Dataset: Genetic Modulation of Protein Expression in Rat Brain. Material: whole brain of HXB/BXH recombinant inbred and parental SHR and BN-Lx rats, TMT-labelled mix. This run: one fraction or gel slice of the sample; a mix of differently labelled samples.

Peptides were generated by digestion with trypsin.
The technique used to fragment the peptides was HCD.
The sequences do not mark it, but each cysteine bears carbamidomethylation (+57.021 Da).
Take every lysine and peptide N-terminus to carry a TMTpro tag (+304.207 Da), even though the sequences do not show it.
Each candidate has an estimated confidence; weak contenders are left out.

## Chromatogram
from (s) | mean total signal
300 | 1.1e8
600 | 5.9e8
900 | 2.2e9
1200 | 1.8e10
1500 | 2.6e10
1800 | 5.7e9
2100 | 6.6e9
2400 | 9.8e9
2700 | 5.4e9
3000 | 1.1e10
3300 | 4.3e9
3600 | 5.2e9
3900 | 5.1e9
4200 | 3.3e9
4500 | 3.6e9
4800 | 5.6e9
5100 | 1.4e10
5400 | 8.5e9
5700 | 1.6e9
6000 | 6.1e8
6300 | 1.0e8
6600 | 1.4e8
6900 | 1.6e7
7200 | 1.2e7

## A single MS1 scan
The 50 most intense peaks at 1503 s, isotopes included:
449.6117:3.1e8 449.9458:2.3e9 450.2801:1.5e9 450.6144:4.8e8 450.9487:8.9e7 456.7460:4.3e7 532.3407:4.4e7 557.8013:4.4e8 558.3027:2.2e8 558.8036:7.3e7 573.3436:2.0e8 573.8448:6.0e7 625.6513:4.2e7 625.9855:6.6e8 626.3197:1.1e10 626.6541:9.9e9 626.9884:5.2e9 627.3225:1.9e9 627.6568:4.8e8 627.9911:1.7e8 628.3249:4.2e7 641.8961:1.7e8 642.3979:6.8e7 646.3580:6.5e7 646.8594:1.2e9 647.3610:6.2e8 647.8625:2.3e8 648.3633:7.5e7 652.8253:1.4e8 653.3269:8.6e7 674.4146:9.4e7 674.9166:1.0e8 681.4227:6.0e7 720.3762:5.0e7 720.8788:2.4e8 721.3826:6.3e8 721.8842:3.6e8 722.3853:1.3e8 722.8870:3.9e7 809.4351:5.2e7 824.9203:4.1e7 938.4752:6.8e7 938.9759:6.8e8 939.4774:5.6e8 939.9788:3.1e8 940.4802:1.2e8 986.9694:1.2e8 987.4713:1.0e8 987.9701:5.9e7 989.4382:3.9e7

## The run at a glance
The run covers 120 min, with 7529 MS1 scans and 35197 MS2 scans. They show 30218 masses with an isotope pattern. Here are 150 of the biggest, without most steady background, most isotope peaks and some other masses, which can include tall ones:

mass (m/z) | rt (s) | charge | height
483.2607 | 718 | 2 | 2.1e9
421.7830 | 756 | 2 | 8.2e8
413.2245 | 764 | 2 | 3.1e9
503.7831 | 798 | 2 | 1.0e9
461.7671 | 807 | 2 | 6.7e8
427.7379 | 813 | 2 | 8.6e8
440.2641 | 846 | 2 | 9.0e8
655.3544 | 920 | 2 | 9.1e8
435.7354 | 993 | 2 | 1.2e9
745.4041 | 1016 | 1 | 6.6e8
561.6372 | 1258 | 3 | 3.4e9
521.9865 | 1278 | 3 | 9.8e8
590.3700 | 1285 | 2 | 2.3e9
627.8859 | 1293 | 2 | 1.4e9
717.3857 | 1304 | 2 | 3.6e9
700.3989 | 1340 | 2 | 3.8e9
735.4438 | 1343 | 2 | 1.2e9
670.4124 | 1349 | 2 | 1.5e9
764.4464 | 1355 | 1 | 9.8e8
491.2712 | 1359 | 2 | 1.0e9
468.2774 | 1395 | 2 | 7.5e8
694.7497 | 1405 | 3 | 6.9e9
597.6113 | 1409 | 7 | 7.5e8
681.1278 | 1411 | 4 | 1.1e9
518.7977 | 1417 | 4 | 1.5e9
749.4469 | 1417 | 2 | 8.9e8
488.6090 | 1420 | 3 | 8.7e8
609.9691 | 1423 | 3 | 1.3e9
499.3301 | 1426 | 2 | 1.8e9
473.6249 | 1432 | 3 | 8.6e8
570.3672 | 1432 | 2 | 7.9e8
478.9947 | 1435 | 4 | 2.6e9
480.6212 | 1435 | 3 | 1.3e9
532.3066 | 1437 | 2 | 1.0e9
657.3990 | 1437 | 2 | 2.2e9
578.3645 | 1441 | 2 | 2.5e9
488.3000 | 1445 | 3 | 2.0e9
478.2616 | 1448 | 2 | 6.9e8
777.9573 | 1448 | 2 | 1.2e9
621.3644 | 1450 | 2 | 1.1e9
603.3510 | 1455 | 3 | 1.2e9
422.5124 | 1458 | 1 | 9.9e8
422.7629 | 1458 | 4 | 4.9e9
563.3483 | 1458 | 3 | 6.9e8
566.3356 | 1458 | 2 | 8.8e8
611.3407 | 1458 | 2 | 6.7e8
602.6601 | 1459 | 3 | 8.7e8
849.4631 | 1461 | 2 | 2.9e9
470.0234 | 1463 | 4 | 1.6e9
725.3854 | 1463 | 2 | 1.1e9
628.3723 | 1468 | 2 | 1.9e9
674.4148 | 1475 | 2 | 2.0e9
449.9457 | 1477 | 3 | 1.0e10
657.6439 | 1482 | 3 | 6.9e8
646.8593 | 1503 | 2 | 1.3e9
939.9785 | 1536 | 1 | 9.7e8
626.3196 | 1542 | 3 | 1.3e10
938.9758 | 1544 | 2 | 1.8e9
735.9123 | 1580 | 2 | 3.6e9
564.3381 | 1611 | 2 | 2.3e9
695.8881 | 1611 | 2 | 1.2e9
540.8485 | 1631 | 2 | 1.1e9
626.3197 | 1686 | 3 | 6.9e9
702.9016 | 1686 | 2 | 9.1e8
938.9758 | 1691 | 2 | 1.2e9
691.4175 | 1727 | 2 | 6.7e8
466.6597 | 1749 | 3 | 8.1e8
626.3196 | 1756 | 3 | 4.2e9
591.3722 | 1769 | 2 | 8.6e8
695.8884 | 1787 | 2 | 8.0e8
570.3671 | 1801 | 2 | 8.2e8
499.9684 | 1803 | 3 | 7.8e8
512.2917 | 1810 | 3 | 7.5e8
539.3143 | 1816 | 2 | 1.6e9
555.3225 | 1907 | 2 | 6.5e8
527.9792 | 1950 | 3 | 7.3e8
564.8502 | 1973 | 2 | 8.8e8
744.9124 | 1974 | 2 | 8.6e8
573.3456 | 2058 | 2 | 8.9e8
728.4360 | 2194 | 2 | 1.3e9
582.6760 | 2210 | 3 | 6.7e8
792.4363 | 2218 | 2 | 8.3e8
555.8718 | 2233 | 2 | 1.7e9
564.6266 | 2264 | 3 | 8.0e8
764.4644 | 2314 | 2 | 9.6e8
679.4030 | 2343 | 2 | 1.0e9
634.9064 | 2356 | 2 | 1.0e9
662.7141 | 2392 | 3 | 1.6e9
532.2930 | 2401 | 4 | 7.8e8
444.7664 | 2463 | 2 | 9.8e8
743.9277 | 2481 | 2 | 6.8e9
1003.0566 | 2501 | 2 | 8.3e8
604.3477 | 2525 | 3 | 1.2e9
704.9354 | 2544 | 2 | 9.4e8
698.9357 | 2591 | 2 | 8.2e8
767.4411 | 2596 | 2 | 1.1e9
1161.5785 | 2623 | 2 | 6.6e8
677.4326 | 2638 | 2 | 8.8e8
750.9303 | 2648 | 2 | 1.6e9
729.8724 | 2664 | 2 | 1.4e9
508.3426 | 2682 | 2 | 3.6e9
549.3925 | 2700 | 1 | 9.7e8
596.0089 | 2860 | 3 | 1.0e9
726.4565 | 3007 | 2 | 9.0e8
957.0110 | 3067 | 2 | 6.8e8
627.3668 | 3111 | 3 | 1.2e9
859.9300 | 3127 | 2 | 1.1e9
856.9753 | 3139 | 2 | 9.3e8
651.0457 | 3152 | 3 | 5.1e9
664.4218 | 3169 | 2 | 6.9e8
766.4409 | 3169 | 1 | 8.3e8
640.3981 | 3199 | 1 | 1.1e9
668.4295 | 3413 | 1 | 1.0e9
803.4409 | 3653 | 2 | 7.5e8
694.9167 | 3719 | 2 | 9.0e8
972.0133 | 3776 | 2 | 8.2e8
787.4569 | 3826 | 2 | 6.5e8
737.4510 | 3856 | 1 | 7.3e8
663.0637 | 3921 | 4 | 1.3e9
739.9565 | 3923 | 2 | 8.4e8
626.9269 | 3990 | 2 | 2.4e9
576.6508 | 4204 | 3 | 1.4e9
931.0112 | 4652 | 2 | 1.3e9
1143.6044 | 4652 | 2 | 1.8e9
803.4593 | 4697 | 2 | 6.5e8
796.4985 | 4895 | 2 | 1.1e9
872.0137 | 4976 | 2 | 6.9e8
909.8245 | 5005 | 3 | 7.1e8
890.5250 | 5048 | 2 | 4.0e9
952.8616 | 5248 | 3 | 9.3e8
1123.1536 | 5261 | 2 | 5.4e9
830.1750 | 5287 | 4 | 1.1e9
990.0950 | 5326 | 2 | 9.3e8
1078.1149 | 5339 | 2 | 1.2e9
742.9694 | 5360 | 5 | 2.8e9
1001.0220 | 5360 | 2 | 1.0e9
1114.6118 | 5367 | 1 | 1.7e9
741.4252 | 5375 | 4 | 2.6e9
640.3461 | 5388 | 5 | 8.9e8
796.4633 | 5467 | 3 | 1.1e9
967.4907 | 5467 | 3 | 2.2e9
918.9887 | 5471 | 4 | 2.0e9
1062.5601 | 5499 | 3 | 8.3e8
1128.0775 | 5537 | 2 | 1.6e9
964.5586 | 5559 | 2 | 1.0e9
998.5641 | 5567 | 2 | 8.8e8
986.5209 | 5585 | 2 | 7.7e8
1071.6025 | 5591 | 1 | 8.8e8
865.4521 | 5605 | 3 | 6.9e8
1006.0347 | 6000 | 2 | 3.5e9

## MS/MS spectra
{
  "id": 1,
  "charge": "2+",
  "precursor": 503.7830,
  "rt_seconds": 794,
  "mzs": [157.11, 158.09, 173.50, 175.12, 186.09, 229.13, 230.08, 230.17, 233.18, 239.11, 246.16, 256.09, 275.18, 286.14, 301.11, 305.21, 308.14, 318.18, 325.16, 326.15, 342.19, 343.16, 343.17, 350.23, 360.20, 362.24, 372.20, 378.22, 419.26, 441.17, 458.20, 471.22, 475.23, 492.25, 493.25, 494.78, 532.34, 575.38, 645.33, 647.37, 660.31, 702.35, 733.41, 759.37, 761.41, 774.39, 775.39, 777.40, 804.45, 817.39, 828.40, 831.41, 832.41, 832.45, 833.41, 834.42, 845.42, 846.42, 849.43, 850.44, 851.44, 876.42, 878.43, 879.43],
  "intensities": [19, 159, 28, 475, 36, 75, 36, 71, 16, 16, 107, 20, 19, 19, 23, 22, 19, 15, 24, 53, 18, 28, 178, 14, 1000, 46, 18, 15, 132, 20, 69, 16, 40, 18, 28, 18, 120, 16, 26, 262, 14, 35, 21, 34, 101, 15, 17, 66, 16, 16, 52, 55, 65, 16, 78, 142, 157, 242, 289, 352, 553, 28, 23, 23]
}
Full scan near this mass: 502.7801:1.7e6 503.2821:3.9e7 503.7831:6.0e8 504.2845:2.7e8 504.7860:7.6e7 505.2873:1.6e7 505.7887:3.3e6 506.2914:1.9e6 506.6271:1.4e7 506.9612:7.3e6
Putative IDs:
* GGLDNAR - secure
Protein: Glutamine synthetase (Glul, P09606)
Fragment ions: 157.11 is y1-H2O, 158.09 is y1-NH3, 175.12 is y1, 186.09 is internal-NA, 229.13 is y2-NH3, 230.08 is internal-DN, 246.16 is y2, 286.14 is internal-GLD, 301.11 is internal-DNA, 305.21 is tag ion, 342.19 is y3-H2O, 343.16 is internal-LDN, 343.17 is y3-NH3, 360.20 is y3, 362.24 is b1, 419.26 is b2, 458.20 is y4-NH3, 475.23 is y4, 494.78 is precursor-H2O^2, 532.34 is b3, 645.33 is y6, 647.37 is b4, 733.41 is a5, 761.41 is b5, 804.45 is a6, 832.45 is b6

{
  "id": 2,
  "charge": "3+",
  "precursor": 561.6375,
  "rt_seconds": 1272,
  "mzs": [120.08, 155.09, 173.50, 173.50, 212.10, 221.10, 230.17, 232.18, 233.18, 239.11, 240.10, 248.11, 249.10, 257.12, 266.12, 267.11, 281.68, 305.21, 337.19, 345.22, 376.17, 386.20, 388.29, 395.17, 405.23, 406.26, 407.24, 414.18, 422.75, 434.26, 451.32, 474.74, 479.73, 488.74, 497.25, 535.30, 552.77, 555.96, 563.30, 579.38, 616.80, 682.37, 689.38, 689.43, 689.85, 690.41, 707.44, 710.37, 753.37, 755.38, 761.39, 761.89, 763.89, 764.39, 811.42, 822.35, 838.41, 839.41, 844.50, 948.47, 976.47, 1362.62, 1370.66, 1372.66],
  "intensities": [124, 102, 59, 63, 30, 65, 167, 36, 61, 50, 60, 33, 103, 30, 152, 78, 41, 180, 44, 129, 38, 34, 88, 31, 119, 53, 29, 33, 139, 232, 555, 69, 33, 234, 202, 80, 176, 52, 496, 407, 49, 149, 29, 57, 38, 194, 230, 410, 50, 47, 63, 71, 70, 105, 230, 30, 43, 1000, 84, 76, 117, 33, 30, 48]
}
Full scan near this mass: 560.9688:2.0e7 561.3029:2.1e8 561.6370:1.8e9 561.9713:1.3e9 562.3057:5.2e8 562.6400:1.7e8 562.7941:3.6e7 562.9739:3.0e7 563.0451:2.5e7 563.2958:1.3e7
Putative IDs:
* EEFEHQQK - secure
Protein: Heat shock cognate 71 kDa protein (Hspa8, P63018)
Fragment ions: 120.08 is immonium F, 239.11 is internal-EH-CO, 249.10 is internal-EH-H2O, 257.12 is internal-QQ, 266.12 is internal-HQ, 267.11 is internal-EH, 281.68 is y2-NH3^2, 305.21 is tag ion, 395.17 is internal-EHQ, 406.26 is a1, 414.18 is internal-FEH, 422.75 is y4^2, 434.26 is b1, 451.32 is y1, 479.73 is b5-H2O^2, 488.74 is b5^2, 535.30 is a2, 552.77 is b6^2, 555.96 is precursor-NH3^3, 563.30 is b2, 579.38 is y2, 616.80 is b7^2, 682.37 is a3, 689.43 is y3-H2O, 690.41 is y3-NH3, 707.44 is y3, 710.37 is b3, 811.42 is a4, 839.41 is b4, 844.50 is y4, 948.47 is a5, 976.47 is b5

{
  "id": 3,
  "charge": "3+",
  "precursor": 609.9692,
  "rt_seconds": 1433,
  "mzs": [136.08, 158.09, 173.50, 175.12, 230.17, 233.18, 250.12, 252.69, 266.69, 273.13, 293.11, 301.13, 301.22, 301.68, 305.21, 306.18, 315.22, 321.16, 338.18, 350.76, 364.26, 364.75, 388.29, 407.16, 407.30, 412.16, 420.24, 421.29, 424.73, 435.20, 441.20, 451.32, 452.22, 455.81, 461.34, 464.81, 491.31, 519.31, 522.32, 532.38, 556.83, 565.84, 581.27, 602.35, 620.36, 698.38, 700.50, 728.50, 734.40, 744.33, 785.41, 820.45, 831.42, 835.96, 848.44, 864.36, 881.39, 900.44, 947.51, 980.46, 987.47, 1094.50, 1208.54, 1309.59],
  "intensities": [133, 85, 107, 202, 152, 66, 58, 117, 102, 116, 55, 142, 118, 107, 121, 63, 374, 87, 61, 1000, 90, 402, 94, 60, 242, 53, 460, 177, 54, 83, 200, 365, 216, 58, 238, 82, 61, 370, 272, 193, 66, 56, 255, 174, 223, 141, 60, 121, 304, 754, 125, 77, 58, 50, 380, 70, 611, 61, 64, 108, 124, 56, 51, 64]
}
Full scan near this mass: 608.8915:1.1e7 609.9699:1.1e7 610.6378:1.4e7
Putative IDs:
* DVTNNVHYENYR - secure
Protein: Septin (Septin7, A2VCW8)
Fragment ions: 136.08 is immonium Y, 158.09 is y1-NH3, 175.12 is y1, 273.13 is internal-HY-CO, 293.11 is internal-YE, 301.13 is internal-HY, 305.21 is tag ion, 321.16 is y2-NH3, 338.18 is y2, 407.16 is internal-YEN, 420.24 is b1, 435.20 is y3-NH3, 441.20 is y6^2, 452.22 is y3, 491.31 is a2, 519.31 is b2, 581.27 is y4, 602.35 is b3-H2O, 620.36 is b3, 734.40 is b4, 744.33 is y5, 820.45 is a5, 831.42 is b5-NH3, 848.44 is b5, 864.36 is y6-NH3, 881.39 is y6, 947.51 is b6, 980.46 is y7, 1094.50 is y8, 1208.54 is y9, 1309.59 is y10

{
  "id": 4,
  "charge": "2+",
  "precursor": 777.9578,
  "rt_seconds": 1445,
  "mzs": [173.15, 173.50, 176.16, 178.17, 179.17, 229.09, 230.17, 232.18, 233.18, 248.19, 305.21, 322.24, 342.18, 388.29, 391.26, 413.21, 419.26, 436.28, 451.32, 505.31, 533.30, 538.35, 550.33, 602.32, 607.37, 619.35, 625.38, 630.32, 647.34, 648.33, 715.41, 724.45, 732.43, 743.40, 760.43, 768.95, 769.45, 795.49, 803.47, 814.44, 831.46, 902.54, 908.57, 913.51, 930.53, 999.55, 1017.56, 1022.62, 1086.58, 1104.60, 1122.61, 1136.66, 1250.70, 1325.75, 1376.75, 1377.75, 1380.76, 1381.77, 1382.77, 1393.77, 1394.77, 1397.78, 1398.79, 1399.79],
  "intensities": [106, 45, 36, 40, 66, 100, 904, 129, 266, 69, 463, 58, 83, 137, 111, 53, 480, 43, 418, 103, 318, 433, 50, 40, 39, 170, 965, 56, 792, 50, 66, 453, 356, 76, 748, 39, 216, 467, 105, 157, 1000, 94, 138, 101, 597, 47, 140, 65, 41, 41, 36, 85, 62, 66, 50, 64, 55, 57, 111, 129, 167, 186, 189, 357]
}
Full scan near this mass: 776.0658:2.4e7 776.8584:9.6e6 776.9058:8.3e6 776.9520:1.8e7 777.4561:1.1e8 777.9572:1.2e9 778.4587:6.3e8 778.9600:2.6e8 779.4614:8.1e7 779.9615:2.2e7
Putative IDs:
* NNNLAVSSK - secure
Protein: V-type proton ATPase subunit C 1 (Atp6v1c1, Q5FVI6)
Fragment ions: 229.09 is internal-NN, 305.21 is tag ion, 342.18 is internal-NNL, 391.26 is a1, 413.21 is internal-NNLA, 419.26 is b1, 451.32 is y1, 505.31 is a2, 533.30 is b2, 538.35 is y2, 607.37 is y3-H2O, 619.35 is a3, 625.38 is y3, 630.32 is b3-NH3, 647.34 is b3, 724.45 is y4, 732.43 is a4, 743.40 is b4-NH3, 760.43 is b4, 768.95 is precursor-H2O^2, 769.45 is precursor-NH3^2, 795.49 is y5, 803.47 is a5, 814.44 is b5-NH3, 831.46 is b5, 902.54 is a6, 908.57 is y6, 913.51 is b6-NH3, 930.53 is b6, 999.55 is b7-H2O, 1017.56 is b7, 1022.62 is y7, 1086.58 is b8-H2O, 1104.60 is b8, 1136.66 is y8

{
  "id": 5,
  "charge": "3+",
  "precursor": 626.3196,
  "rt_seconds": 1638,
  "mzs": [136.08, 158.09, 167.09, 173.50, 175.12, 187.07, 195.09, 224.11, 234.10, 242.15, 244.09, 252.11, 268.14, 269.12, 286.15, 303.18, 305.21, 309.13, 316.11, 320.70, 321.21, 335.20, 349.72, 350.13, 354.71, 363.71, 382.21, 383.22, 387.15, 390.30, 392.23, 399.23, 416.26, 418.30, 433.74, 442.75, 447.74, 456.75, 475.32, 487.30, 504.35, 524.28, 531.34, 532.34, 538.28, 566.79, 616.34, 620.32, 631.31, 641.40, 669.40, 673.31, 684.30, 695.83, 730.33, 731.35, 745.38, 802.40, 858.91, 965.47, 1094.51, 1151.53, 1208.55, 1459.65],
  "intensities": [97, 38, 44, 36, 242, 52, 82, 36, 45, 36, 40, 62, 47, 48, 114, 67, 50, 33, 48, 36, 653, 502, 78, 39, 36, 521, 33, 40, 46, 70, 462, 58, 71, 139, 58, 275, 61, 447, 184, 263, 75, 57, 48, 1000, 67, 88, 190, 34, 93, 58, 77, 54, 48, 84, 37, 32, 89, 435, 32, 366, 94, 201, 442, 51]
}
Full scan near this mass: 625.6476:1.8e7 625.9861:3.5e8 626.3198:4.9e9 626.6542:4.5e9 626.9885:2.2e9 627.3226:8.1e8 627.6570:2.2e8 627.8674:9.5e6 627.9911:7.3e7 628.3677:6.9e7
Putative IDs:
* IGGHGGEYGEEALQR - secure
Protein: Hemoglobin subunit alpha-1/2 (Hba1, P01946) (or a close relative)
Fragment ions: 136.08 is immonium Y, 158.09 is y1-NH3, 167.09 is internal-GH-CO, 175.12 is y1, 187.07 is internal-GE, 195.09 is internal-GH, 242.15 is internal-LQ, 244.09 is internal-GGE, 252.11 is internal-GGH, 286.15 is y2-NH3, 303.18 is y2, 305.21 is tag ion, 309.13 is internal-GGHG, 316.11 is internal-GEE, 335.20 is b4^2, 350.13 is internal-GEY, 354.71 is b5-H2O^2, 363.71 is b5^2, 383.22 is b6-H2O^2, 387.15 is internal-GEEA, 390.30 is a1, 392.23 is b6^2, 399.23 is y3-NH3, 416.26 is y3, 418.30 is b1, 447.74 is b7-H2O^2, 456.75 is b7^2, 475.32 is b2, 487.30 is y4, 504.35 is a3, 532.34 is b3, 538.28 is b8^2, 566.79 is b9^2, 616.34 is y5, 620.32 is precursor-H2O^3, 631.31 is b10^2, 641.40 is a4, 669.40 is b4, 673.31 is y12^2, 695.83 is b11^2, 730.33 is y14^2, 731.35 is b12^2, 745.38 is y6, 802.40 is y7, 965.47 is y8, 1094.51 is y9, 1151.53 is y10, 1208.55 is y11, 1459.65 is y14

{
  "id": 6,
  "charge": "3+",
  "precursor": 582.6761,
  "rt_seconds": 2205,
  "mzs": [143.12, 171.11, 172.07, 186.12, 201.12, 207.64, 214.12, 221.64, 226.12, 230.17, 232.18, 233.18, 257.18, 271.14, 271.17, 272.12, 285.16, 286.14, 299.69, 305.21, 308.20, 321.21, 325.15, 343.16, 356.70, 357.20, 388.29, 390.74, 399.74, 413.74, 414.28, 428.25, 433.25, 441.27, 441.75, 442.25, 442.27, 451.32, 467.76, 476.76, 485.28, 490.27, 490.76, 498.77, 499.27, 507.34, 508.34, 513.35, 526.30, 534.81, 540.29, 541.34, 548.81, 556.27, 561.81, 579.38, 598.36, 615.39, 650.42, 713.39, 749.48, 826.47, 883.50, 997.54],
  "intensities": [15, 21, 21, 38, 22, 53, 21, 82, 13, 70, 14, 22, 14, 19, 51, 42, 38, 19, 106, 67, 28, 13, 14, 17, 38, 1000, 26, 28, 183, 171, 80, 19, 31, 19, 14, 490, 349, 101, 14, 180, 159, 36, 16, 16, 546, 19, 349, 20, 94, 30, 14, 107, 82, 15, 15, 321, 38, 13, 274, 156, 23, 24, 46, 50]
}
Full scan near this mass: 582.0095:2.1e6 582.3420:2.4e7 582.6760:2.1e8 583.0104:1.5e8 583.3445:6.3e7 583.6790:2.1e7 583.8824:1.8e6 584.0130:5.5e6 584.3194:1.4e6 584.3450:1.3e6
Putative IDs:
* HVGDLGNVAAGK - secure
Protein: Superoxide dismutase [Cu-Zn] (Sod1, P07632)
Fragment ions: 143.12 is internal-LG-CO, 171.11 is internal-LG, 172.07 is internal-GN, 186.12 is internal-NV-CO, 214.12 is internal-NV, 221.64 is b1^2, 271.14 is internal-GNV, 271.17 is b2^2, 272.12 is internal-VGD, 285.16 is internal-LGN, 286.14 is internal-GDL, 299.69 is b3^2, 305.21 is tag ion, 343.16 is internal-GDLG, 357.20 is b4^2, 413.74 is b5^2, 414.28 is a1, 433.25 is b6-H2O^2, 442.25 is b6^2, 442.27 is b1, 451.32 is y1, 490.27 is b7-H2O^2, 490.76 is b7-NH3^2, 499.27 is b7^2, 508.34 is y2, 513.35 is a2, 540.29 is b8-NH3^2, 541.34 is b2, 548.81 is b8^2, 579.38 is y3, 598.36 is b3, 650.42 is y4, 713.39 is b4, 749.48 is y5, 826.47 is b5, 883.50 is b6, 997.54 is b7

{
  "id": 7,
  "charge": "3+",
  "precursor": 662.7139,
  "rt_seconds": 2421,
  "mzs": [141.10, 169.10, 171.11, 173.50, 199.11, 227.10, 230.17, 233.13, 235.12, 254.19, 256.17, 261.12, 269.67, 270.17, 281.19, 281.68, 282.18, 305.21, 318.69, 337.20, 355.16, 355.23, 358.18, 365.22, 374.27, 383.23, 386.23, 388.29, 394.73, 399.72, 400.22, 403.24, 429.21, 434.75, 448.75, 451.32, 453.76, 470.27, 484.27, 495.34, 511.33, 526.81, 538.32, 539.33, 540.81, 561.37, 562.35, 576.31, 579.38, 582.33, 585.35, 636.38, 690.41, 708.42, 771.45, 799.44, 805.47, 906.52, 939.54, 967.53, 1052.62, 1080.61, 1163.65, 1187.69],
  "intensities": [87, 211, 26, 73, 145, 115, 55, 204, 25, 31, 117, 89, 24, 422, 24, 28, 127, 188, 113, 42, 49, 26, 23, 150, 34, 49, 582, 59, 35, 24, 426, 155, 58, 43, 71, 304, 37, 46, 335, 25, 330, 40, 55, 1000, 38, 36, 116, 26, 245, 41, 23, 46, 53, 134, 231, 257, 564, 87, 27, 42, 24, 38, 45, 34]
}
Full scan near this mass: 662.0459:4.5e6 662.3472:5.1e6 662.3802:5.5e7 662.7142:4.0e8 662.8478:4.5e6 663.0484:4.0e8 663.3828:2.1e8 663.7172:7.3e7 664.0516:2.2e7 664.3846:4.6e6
Putative IDs:
* PHPYPALTPEQK - secure
Protein: Fructose-bisphosphate aldolase A (Aldoa, P05065)
Fragment ions: 141.10 is internal-PA-CO, 169.10 is internal-PA, 171.11 is internal-TP-CO, 199.11 is internal-TP, 227.10 is internal-PE, 233.13 is internal-PY-CO, 235.12 is internal-HP, 261.12 is internal-PY, 270.17 is b2^2, 281.68 is y2-NH3^2, 282.18 is internal-PAL, 305.21 is tag ion, 318.69 is b3^2, 355.16 is internal-PEQ, 358.18 is internal-PYP, 374.27 is a1, 383.23 is internal-PALT, 394.73 is y4-NH3^2, 400.22 is b4^2, 403.24 is y4^2, 429.21 is internal-PYPA, 448.75 is b5^2, 451.32 is y1, 453.76 is y5^2, 484.27 is b6^2, 511.33 is a2, 539.33 is b2, 540.81 is b7^2, 561.37 is y2-H2O, 562.35 is y2-NH3, 579.38 is y2, 582.33 is b8-H2O^2, 585.35 is y8-H2O^2, 636.38 is b3, 690.41 is y3-H2O, 708.42 is y3, 771.45 is a4, 799.44 is b4, 805.47 is y4, 906.52 is y5, 939.54 is a6, 967.53 is b6, 1052.62 is a7, 1080.61 is b7, 1163.65 is b8-H2O, 1187.69 is y8

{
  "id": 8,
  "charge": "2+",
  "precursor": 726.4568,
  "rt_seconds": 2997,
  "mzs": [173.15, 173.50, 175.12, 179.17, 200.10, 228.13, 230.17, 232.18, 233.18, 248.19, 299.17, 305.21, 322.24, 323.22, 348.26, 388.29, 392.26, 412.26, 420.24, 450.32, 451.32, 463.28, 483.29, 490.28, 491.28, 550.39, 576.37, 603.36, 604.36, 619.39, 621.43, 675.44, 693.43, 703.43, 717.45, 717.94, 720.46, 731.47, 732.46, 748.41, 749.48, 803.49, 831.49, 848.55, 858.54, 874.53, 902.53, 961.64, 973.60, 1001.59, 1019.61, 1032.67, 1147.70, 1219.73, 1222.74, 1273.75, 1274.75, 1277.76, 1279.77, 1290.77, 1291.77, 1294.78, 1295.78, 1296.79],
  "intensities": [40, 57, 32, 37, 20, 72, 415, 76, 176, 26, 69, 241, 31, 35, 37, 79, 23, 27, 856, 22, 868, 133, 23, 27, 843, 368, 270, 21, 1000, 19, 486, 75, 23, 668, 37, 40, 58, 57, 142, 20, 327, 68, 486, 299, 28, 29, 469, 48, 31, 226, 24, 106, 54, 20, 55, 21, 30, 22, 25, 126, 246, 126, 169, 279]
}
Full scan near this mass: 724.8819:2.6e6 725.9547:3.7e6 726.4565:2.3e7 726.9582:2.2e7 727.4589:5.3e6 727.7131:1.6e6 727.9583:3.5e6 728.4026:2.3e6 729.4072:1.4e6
Putative IDs:
* DAIVQAVK - secure
Protein: Transketolase (Tkt, P50137)
Fragment ions: 200.10 is internal-QA, 228.13 is internal-VQ, 299.17 is internal-VQA, 305.21 is tag ion, 412.26 is internal-AIVQ, 420.24 is b1, 451.32 is y1, 463.28 is a2, 491.28 is b2, 550.39 is y2, 576.37 is a3, 604.36 is b3, 621.43 is y3, 675.44 is a4, 703.43 is b4, 717.45 is precursor-H2O^2, 717.94 is precursor-NH3^2, 731.47 is y4-H2O, 732.46 is y4-NH3, 749.48 is y4, 803.49 is a5, 831.49 is b5, 848.55 is y5, 874.53 is a6, 902.53 is b6, 961.64 is y6, 973.60 is a7, 1001.59 is b7, 1032.67 is y7

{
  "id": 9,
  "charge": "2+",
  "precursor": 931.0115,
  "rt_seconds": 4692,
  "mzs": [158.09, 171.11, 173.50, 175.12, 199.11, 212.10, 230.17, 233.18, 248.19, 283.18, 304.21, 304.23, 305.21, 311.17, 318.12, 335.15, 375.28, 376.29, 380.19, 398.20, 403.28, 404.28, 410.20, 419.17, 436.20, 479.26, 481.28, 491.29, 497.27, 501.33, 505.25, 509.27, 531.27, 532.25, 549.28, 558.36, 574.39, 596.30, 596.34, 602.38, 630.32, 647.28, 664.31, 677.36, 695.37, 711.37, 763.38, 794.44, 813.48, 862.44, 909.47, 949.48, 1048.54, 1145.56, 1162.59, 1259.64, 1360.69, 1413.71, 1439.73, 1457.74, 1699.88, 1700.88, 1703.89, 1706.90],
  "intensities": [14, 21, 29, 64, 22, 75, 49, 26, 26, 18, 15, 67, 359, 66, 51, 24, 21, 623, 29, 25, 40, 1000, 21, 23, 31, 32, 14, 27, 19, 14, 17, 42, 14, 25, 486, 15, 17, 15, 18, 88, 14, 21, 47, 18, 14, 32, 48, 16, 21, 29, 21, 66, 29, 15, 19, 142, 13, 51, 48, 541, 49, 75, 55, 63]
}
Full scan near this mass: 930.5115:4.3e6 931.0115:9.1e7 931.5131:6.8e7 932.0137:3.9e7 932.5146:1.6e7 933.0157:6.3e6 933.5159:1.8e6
Putative IDs:
* VPTPNVSVVDLTCR - secure
Protein: Glyceraldehyde-3-phosphate dehydrogenase (Gapdh, P04797) (or a close relative)
Fragment ions: 158.09 is y1-NH3, 171.11 is internal-PT-CO, 175.12 is y1, 199.11 is internal-PT, 212.10 is internal-PN, 305.21 is tag ion, 311.17 is internal-PNV, 318.12 is y2-NH3, 335.15 is y2, 376.29 is a1, 398.20 is internal-PNVS, 404.28 is b1, 410.20 is internal-PTPN, 419.17 is y3-NH3, 436.20 is y3, 497.27 is internal-PNVSV, 501.33 is b2, 509.27 is internal-PTPNV, 531.27 is y4-H2O, 532.25 is y4-NH3, 549.28 is y4, 574.39 is a3, 596.30 is internal-PTPNVS, 596.34 is internal-PNVSVV, 602.38 is b3, 630.32 is y11^2, 647.28 is y5-NH3, 664.31 is y5, 763.38 is y6, 813.48 is b5, 862.44 is y7, 949.48 is y8, 1048.54 is y9, 1145.56 is y10-NH3, 1162.59 is y10, 1259.64 is y11, 1360.69 is y12, 1439.73 is y13-H2O, 1457.74 is y13

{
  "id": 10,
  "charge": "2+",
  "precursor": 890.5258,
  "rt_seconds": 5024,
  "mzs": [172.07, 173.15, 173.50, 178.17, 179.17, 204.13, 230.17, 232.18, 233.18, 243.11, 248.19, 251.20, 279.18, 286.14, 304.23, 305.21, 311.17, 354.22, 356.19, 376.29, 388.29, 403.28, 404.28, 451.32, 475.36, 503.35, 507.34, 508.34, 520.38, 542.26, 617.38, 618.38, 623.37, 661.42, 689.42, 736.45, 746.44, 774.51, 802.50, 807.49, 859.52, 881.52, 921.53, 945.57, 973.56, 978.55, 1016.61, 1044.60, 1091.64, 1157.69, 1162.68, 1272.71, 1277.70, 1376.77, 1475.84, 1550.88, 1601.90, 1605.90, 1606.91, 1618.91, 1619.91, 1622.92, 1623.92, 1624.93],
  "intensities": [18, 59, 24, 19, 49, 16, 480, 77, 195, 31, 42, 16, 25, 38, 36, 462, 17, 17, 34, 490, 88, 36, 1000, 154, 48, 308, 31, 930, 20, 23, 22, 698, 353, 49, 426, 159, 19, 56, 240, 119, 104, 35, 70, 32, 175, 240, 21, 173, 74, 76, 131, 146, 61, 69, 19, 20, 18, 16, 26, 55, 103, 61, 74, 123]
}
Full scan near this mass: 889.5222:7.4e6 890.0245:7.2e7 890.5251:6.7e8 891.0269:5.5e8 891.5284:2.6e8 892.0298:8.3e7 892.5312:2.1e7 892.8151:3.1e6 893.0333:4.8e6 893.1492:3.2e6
Putative IDs:
* VVDALGNAIDGK - secure
Protein: ATP synthase F(1) complex subunit alpha, mitochondrial (Atp5f1a, P15999)
Fragment ions: 172.07 is internal-GN, 243.11 is internal-GNA, 286.14 is internal-VDA, 305.21 is tag ion, 356.19 is internal-ALGN, 376.29 is a1, 404.28 is b1, 451.32 is y1, 475.36 is a2, 503.35 is b2, 508.34 is y2, 618.38 is b3, 623.37 is y3, 661.42 is a4, 689.42 is b4, 736.45 is y4, 774.51 is a5, 802.50 is b5, 807.49 is y5, 859.52 is b6, 881.52 is precursor-H2O^2, 921.53 is y6, 945.57 is a7, 973.56 is b7, 978.55 is y7, 1016.61 is a8, 1044.60 is b8, 1091.64 is y8, 1157.69 is b9, 1162.68 is y9, 1272.71 is b10, 1277.70 is y10, 1376.77 is y11

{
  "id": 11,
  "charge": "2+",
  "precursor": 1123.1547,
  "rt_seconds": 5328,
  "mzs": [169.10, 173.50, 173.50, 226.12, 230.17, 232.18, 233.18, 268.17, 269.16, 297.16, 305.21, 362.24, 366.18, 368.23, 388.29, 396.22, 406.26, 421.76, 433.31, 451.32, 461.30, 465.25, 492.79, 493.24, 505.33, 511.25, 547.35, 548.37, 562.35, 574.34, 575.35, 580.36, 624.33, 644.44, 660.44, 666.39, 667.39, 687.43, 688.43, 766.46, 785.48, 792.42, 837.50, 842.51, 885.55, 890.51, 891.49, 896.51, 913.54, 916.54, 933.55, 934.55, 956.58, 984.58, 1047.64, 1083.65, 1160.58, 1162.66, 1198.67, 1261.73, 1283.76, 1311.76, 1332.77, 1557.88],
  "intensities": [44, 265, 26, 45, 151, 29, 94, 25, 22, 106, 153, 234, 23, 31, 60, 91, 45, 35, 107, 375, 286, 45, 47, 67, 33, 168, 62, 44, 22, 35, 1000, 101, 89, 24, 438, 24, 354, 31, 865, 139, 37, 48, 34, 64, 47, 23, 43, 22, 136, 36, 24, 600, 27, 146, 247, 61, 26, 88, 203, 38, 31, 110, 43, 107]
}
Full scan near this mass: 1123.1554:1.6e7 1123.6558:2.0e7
Putative IDs:
* GVNLPGAAVDLPAVSEK - secure
Protein: Pyruvate kinase PKM (Pkm, P11980)
Fragment ions: 169.10 is internal-PA, 226.12 is internal-PGA, 268.17 is internal-LPG, 297.16 is internal-PGAA, 305.21 is tag ion, 362.24 is b1, 396.22 is internal-PGAAV, 433.31 is a2, 451.32 is y1, 461.30 is b2, 511.25 is internal-PGAAVD, 547.35 is a3, 562.35 is y2-H2O, 575.35 is b3, 580.36 is y2, 660.44 is a4, 667.39 is y3, 688.43 is b4, 766.46 is y4, 785.48 is b5, 837.50 is y5, 842.51 is b6, 885.55 is a7, 896.51 is b7-NH3, 913.54 is b7, 916.54 is y6-H2O, 934.55 is y6, 956.58 is a8, 984.58 is b8, 1047.64 is y7, 1083.65 is b9, 1162.66 is y8, 1198.67 is b10, 1261.73 is y9, 1283.76 is a11, 1311.76 is b11, 1332.77 is y10, 1557.88 is y13

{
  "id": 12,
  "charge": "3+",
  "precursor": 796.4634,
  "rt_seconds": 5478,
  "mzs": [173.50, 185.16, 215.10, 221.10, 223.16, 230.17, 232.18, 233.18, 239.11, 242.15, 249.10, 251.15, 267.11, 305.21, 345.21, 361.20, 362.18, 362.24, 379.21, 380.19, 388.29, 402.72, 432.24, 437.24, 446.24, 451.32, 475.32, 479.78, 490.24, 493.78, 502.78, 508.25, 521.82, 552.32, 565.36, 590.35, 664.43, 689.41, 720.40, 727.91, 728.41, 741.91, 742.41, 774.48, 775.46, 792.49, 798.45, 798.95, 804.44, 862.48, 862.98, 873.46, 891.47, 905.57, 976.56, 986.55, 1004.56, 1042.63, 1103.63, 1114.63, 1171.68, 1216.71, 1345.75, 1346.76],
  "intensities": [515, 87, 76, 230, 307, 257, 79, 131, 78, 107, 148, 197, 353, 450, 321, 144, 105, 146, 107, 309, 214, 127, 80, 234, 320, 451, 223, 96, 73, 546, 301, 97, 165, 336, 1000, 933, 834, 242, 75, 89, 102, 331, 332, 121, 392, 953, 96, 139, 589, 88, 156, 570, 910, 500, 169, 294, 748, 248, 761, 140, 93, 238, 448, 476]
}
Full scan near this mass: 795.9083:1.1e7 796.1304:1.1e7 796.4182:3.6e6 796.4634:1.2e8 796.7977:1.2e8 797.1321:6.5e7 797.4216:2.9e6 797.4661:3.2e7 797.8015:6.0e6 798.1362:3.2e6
Putative IDs:
* GLDVDSLVIEHIQVNK - secure
Protein: Large ribosomal subunit protein uL22 (Rpl17, P24049)
Fragment ions: 215.10 is internal-DV, 223.16 is internal-HI-CO, 239.11 is internal-EH-CO, 242.15 is internal-IQ, 249.10 is internal-EH-H2O, 251.15 is internal-HI, 267.11 is internal-EH, 305.21 is tag ion, 362.18 is internal-IEH-H2O, 362.24 is b1, 379.21 is internal-HIQ, 380.19 is internal-IEH, 451.32 is y1, 475.32 is b2, 508.25 is internal-EHIQ, 521.82 is y6^2, 565.36 is y2, 590.35 is b3, 664.43 is y3, 689.41 is b4, 741.91 is b11^2, 742.41 is b11^2 13C, 774.48 is y4-H2O, 775.46 is y4-NH3, 792.49 is y4, 798.45 is b12^2, 798.95 is b12^2 13C, 804.44 is b5, 862.48 is b13^2, 862.98 is b13^2 13C, 873.46 is b6-H2O, 891.47 is b6, 905.57 is y5, 976.56 is a7, 986.55 is b7-H2O, 1004.56 is b7, 1042.63 is y6, 1103.63 is b8, 1171.68 is y7, 1216.71 is b9, 1345.75 is b10, 1346.76 is b10 13C

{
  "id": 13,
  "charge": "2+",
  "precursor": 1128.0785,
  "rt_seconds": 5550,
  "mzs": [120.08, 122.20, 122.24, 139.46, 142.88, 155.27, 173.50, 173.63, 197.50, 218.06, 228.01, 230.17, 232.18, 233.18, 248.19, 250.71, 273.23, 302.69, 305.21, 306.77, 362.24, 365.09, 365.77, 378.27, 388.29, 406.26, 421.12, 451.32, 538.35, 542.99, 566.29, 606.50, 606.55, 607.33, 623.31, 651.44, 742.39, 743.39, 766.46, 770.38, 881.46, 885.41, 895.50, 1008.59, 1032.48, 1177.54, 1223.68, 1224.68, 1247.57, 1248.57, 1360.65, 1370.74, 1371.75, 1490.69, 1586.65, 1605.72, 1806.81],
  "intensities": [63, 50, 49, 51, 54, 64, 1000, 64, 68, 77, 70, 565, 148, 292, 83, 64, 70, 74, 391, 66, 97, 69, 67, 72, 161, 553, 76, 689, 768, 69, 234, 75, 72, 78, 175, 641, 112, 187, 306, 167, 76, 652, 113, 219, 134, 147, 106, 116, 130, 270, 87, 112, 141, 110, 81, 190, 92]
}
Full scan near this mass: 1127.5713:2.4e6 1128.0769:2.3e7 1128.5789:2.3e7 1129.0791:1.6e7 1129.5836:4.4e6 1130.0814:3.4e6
Putative IDs:
* TCGFDFSGALEDISK - secure
Protein: Aspartate aminotransferase, mitochondrial (Got2, P00507)
Fragment ions: 120.08 is immonium F, 218.06 is internal-CG, 305.21 is tag ion, 378.27 is a1, 406.26 is b1, 451.32 is y1, 538.35 is y2, 566.29 is b2, 623.31 is b3, 651.44 is y3, 742.39 is a4, 743.39 is y11^2, 766.46 is y4, 770.38 is b4, 885.41 is b5, 895.50 is y5, 1008.59 is y6, 1032.48 is b6, 1223.68 is y9, 1224.68 is y9 13C, 1247.57 is b9, 1360.65 is b10, 1370.74 is y10, 1371.75 is y10 13C

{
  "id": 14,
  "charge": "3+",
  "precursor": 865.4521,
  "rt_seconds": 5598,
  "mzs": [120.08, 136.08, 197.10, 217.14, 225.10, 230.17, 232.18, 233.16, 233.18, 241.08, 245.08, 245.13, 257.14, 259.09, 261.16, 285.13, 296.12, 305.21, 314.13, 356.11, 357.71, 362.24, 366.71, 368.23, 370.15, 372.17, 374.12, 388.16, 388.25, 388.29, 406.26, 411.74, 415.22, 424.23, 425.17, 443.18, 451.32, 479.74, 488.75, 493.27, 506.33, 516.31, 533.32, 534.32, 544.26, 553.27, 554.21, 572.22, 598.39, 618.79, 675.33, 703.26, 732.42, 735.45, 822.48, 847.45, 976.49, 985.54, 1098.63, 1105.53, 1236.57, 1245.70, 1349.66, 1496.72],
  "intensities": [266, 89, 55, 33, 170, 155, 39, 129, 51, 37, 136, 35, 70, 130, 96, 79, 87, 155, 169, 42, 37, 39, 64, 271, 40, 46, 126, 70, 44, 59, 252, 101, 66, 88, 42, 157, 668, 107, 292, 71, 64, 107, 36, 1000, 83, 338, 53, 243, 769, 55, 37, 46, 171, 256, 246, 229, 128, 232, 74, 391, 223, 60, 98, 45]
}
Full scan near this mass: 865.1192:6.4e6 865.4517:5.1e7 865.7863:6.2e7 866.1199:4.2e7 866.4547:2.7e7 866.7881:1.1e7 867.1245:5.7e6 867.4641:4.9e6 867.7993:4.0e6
Putative IDs:
* TQPTDEEMLFIYSHFK - secure
Protein: Acyl-CoA-binding protein (Dbi, P11030)
Fragment ions: 120.08 is immonium F, 136.08 is immonium Y, 197.10 is internal-SH-CO, 217.14 is internal-ML-CO, 225.10 is internal-SH, 233.16 is internal-LF-CO, 241.08 is internal-EE-H2O, 245.08 is internal-DE, 245.13 is internal-ML, 257.14 is internal-HF-CO, 259.09 is internal-EE, 261.16 is internal-LF, 285.13 is internal-HF, 296.12 is internal-PTD-H2O, 305.21 is tag ion, 314.13 is internal-PTD, 356.11 is internal-DEE-H2O, 368.23 is y3^2, 370.15 is internal-YSH-H2O, 372.17 is internal-SHF, 374.12 is internal-DEE, 388.16 is internal-YSH, 406.26 is b1, 411.74 is y4^2, 443.18 is internal-PTDE, 451.32 is y1, 493.27 is y5^2, 506.33 is a2, 516.31 is b2-H2O, 534.32 is b2, 572.22 is internal-PTDEE, 598.39 is y2, 703.26 is internal-PTDEEM, 732.42 is b4, 735.45 is y3, 822.48 is y4, 847.45 is b5, 976.49 is b6, 985.54 is y5, 1098.63 is y6, 1105.53 is b7, 1236.57 is b8, 1245.70 is y7, 1349.66 is b9, 1496.72 is b10

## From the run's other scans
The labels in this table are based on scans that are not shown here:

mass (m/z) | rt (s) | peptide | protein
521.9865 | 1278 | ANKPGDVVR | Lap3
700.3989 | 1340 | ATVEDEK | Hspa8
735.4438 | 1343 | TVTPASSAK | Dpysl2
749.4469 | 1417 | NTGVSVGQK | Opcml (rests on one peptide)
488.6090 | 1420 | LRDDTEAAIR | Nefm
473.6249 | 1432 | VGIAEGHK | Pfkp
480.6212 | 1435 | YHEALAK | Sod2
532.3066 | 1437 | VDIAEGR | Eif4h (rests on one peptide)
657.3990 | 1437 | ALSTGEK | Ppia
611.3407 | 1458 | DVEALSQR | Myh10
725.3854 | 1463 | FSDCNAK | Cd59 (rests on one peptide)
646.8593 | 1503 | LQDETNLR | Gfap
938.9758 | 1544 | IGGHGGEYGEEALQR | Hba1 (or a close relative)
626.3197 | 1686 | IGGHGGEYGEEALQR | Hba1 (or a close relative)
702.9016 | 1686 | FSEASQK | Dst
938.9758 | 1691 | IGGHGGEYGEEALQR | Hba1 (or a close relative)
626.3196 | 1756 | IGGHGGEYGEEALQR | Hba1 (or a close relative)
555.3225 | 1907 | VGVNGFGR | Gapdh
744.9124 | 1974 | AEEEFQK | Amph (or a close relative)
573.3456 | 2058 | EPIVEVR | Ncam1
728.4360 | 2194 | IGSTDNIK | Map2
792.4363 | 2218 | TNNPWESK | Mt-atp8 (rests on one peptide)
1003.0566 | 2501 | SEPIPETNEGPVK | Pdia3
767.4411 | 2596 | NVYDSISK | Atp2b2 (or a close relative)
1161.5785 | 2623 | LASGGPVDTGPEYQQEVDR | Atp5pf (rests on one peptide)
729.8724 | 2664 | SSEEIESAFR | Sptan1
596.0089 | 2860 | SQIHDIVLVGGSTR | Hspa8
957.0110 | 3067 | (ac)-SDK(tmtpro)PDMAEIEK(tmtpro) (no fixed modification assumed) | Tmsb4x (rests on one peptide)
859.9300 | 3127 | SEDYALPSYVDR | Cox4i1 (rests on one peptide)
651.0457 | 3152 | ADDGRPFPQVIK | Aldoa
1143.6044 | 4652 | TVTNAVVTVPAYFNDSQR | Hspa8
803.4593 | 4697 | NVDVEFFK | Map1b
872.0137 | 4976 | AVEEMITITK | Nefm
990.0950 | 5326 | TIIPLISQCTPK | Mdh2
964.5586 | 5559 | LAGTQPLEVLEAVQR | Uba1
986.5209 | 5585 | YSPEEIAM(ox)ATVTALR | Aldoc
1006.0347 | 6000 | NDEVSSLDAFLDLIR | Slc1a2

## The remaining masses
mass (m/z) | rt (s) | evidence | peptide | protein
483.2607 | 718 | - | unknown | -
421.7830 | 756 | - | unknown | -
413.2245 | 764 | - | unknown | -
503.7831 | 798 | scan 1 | GGLDNAR | Glul
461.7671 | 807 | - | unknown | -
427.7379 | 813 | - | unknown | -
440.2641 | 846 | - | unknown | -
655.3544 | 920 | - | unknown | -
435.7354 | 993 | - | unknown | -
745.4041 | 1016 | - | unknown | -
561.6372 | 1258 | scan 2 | EEFEHQQK | Hspa8
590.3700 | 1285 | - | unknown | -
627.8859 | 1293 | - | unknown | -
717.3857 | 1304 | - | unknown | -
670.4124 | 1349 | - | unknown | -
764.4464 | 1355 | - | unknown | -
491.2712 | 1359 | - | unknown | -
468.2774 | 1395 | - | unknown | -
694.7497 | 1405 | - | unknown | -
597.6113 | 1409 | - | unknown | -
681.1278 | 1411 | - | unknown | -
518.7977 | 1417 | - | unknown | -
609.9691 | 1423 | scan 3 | DVTNNVHYENYR | Septin7
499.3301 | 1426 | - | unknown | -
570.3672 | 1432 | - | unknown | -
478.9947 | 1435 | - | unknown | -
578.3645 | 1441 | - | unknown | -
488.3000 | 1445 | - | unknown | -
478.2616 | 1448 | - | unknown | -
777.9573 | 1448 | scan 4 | NNNLAVSSK | Atp6v1c1
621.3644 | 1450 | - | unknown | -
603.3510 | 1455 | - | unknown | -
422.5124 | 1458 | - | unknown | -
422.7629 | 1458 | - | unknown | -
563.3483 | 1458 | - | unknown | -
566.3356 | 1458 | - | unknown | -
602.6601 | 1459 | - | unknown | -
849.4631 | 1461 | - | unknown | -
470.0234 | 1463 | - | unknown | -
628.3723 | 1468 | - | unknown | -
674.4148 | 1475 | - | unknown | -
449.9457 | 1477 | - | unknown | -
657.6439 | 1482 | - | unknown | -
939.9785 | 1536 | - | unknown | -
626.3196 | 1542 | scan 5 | IGGHGGEYGEEALQR | Hba1 (or a close relative)
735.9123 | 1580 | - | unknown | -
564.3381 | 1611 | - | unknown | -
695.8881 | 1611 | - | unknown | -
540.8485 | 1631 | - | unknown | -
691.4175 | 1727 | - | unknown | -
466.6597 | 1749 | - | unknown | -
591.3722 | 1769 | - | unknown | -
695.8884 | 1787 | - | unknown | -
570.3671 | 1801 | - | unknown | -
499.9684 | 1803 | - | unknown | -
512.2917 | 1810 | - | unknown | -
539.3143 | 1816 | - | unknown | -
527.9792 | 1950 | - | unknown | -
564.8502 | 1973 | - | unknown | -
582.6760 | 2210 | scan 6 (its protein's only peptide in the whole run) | HVGDLGNVAAGK | Sod1 (rests on one peptide)
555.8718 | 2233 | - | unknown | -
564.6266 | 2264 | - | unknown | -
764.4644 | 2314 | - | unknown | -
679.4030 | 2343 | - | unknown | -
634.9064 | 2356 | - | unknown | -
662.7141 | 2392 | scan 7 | PHPYPALTPEQK | Aldoa
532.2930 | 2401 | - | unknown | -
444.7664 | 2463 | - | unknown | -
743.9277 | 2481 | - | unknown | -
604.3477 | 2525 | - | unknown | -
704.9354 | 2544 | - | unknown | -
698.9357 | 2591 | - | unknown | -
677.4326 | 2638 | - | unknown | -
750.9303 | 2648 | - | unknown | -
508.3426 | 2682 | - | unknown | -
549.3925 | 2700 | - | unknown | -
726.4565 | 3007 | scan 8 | DAIVQAVK | Tkt
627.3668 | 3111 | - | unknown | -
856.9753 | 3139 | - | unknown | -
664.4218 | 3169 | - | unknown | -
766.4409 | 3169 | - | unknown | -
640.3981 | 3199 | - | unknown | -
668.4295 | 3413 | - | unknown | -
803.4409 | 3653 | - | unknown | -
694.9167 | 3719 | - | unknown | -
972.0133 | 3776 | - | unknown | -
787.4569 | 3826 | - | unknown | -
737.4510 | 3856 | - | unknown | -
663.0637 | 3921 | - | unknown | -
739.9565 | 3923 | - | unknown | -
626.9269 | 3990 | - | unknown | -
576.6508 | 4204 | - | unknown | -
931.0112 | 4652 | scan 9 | VPTPNVSVVDLTCR | Gapdh (or a close relative)
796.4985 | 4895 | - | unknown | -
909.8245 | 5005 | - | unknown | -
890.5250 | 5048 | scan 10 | VVDALGNAIDGK | Atp5f1a
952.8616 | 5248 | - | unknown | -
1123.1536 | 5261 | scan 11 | GVNLPGAAVDLPAVSEK | Pkm
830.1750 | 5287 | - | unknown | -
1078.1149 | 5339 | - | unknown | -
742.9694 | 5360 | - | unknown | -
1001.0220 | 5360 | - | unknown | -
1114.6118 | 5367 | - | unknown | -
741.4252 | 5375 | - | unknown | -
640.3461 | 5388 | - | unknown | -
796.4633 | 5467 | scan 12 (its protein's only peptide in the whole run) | GLDVDSLVIEHIQVNK | Rpl17 (rests on one peptide)
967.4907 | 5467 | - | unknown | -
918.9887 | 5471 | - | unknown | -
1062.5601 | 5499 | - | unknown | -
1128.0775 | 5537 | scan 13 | TCGFDFSGALEDISK | Got2
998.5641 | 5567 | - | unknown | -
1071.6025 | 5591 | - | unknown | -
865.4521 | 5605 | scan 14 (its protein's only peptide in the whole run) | TQPTDEEMLFIYSHFK | Dbi (rests on one peptide)

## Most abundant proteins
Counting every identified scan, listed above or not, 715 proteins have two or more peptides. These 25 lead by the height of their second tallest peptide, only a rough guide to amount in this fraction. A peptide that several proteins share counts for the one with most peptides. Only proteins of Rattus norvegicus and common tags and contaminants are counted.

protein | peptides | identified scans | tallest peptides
Heat shock cognate 71 kDa protein (Hspa8, P63018) | 6 | 84 | 3.8e9 3.4e9 1.8e9
Pyruvate kinase PKM (Pkm, P11980) | 6 | 19 | 5.4e9 2.8e9 3.9e7
Fructose-bisphosphate aldolase A (Aldoa, P05065) | 4 | 45 | 5.1e9 1.6e9 7.7e7
Glyceraldehyde-3-phosphate dehydrogenase (Gapdh, P04797) | 7 | 26 | 2.7e9 1.3e9 6.5e8
Neurofilament medium polypeptide (Nefm, P12839) | 7 | 37 | 8.7e8 6.9e8 2.6e8
Microtubule-associated protein 1B (Map1b, P15205) | 7 | 30 | 1.5e9 6.5e8 3.4e7
Peptidyl-prolyl cis-trans isomerase A (Ppia, P10111) | 2 | 7 | 2.2e9 5.9e8
Heat shock protein HSP 90-alpha (Hsp90aa1, P82995) | 9 | 34 | 6.2e8 5.5e8 1.6e8
Dihydropyrimidinase-related protein 2 (Dpysl2, A0A8I6ANE0) | 5 | 26 | 1.2e9 5.3e8 3.7e8
Myosin-10 (Myh10, Q9JLT0) | 7 | 22 | 6.7e8 5.3e8 3.7e8
Spectrin alpha chain, non-erythrocytic 1 (Sptan1, P16086) | 17 | 104 | 1.4e9 5.1e8 4.9e8
Fructose-bisphosphate aldolase C (Aldoc, P09117) | 6 | 35 | 7.7e8 4.9e8 9.3e7
ATP-dependent 6-phosphofructokinase, platelet type (Pfkp, P47860) | 7 | 15 | 8.6e8 4.4e8 7.1e7
Tubulin alpha-1C chain (Tuba1c, Q6AYZ1) | 11 | 41 | 6.6e8 4.3e8 2.0e8
Actin, cytoplasmic 2 (Actg1, P63259) | 7 | 34 | 3.6e9 3.7e8 6.1e7
inorganic diphosphatase (Ppa1, Q499R7) | 3 | 13 | 5.3e8 3.4e8 6.2e7
Large ribosomal subunit protein eL6 (Rpl6, P21533) | 3 | 9 | 6.4e8 3.3e8 4.4e7
Calnexin (Canx, P35565) | 4 | 9 | 3.8e8 3.1e8 1.5e7
Protein disulfide-isomerase A3 (Pdia3, P11598) | 2 | 8 | 8.3e8 3.1e8
Mitochondrial import receptor subunit TOM70 (Tomm70, Q75Q39) | 2 | 7 | 5.0e8 3.1e8
Microtubule-associated protein 1A (Map1a, P34926) | 8 | 43 | 3.8e8 2.8e8 2.0e8
Neural cell adhesion molecule 1 (Ncam1, P13596) | 4 | 36 | 8.9e8 2.8e8 5.3e7
Heat shock protein HSP 90-beta (Hsp90ab1, P34058) | 2 | 6 | 3.2e8 2.8e8
Creatine kinase B-type (Ckb, P07335) | 6 | 25 | 6.0e8 2.7e8 2.5e8
Syntaxin-1B (Stx1b, P61265) | 4 | 32 | 6.2e8 2.5e8 6.9e7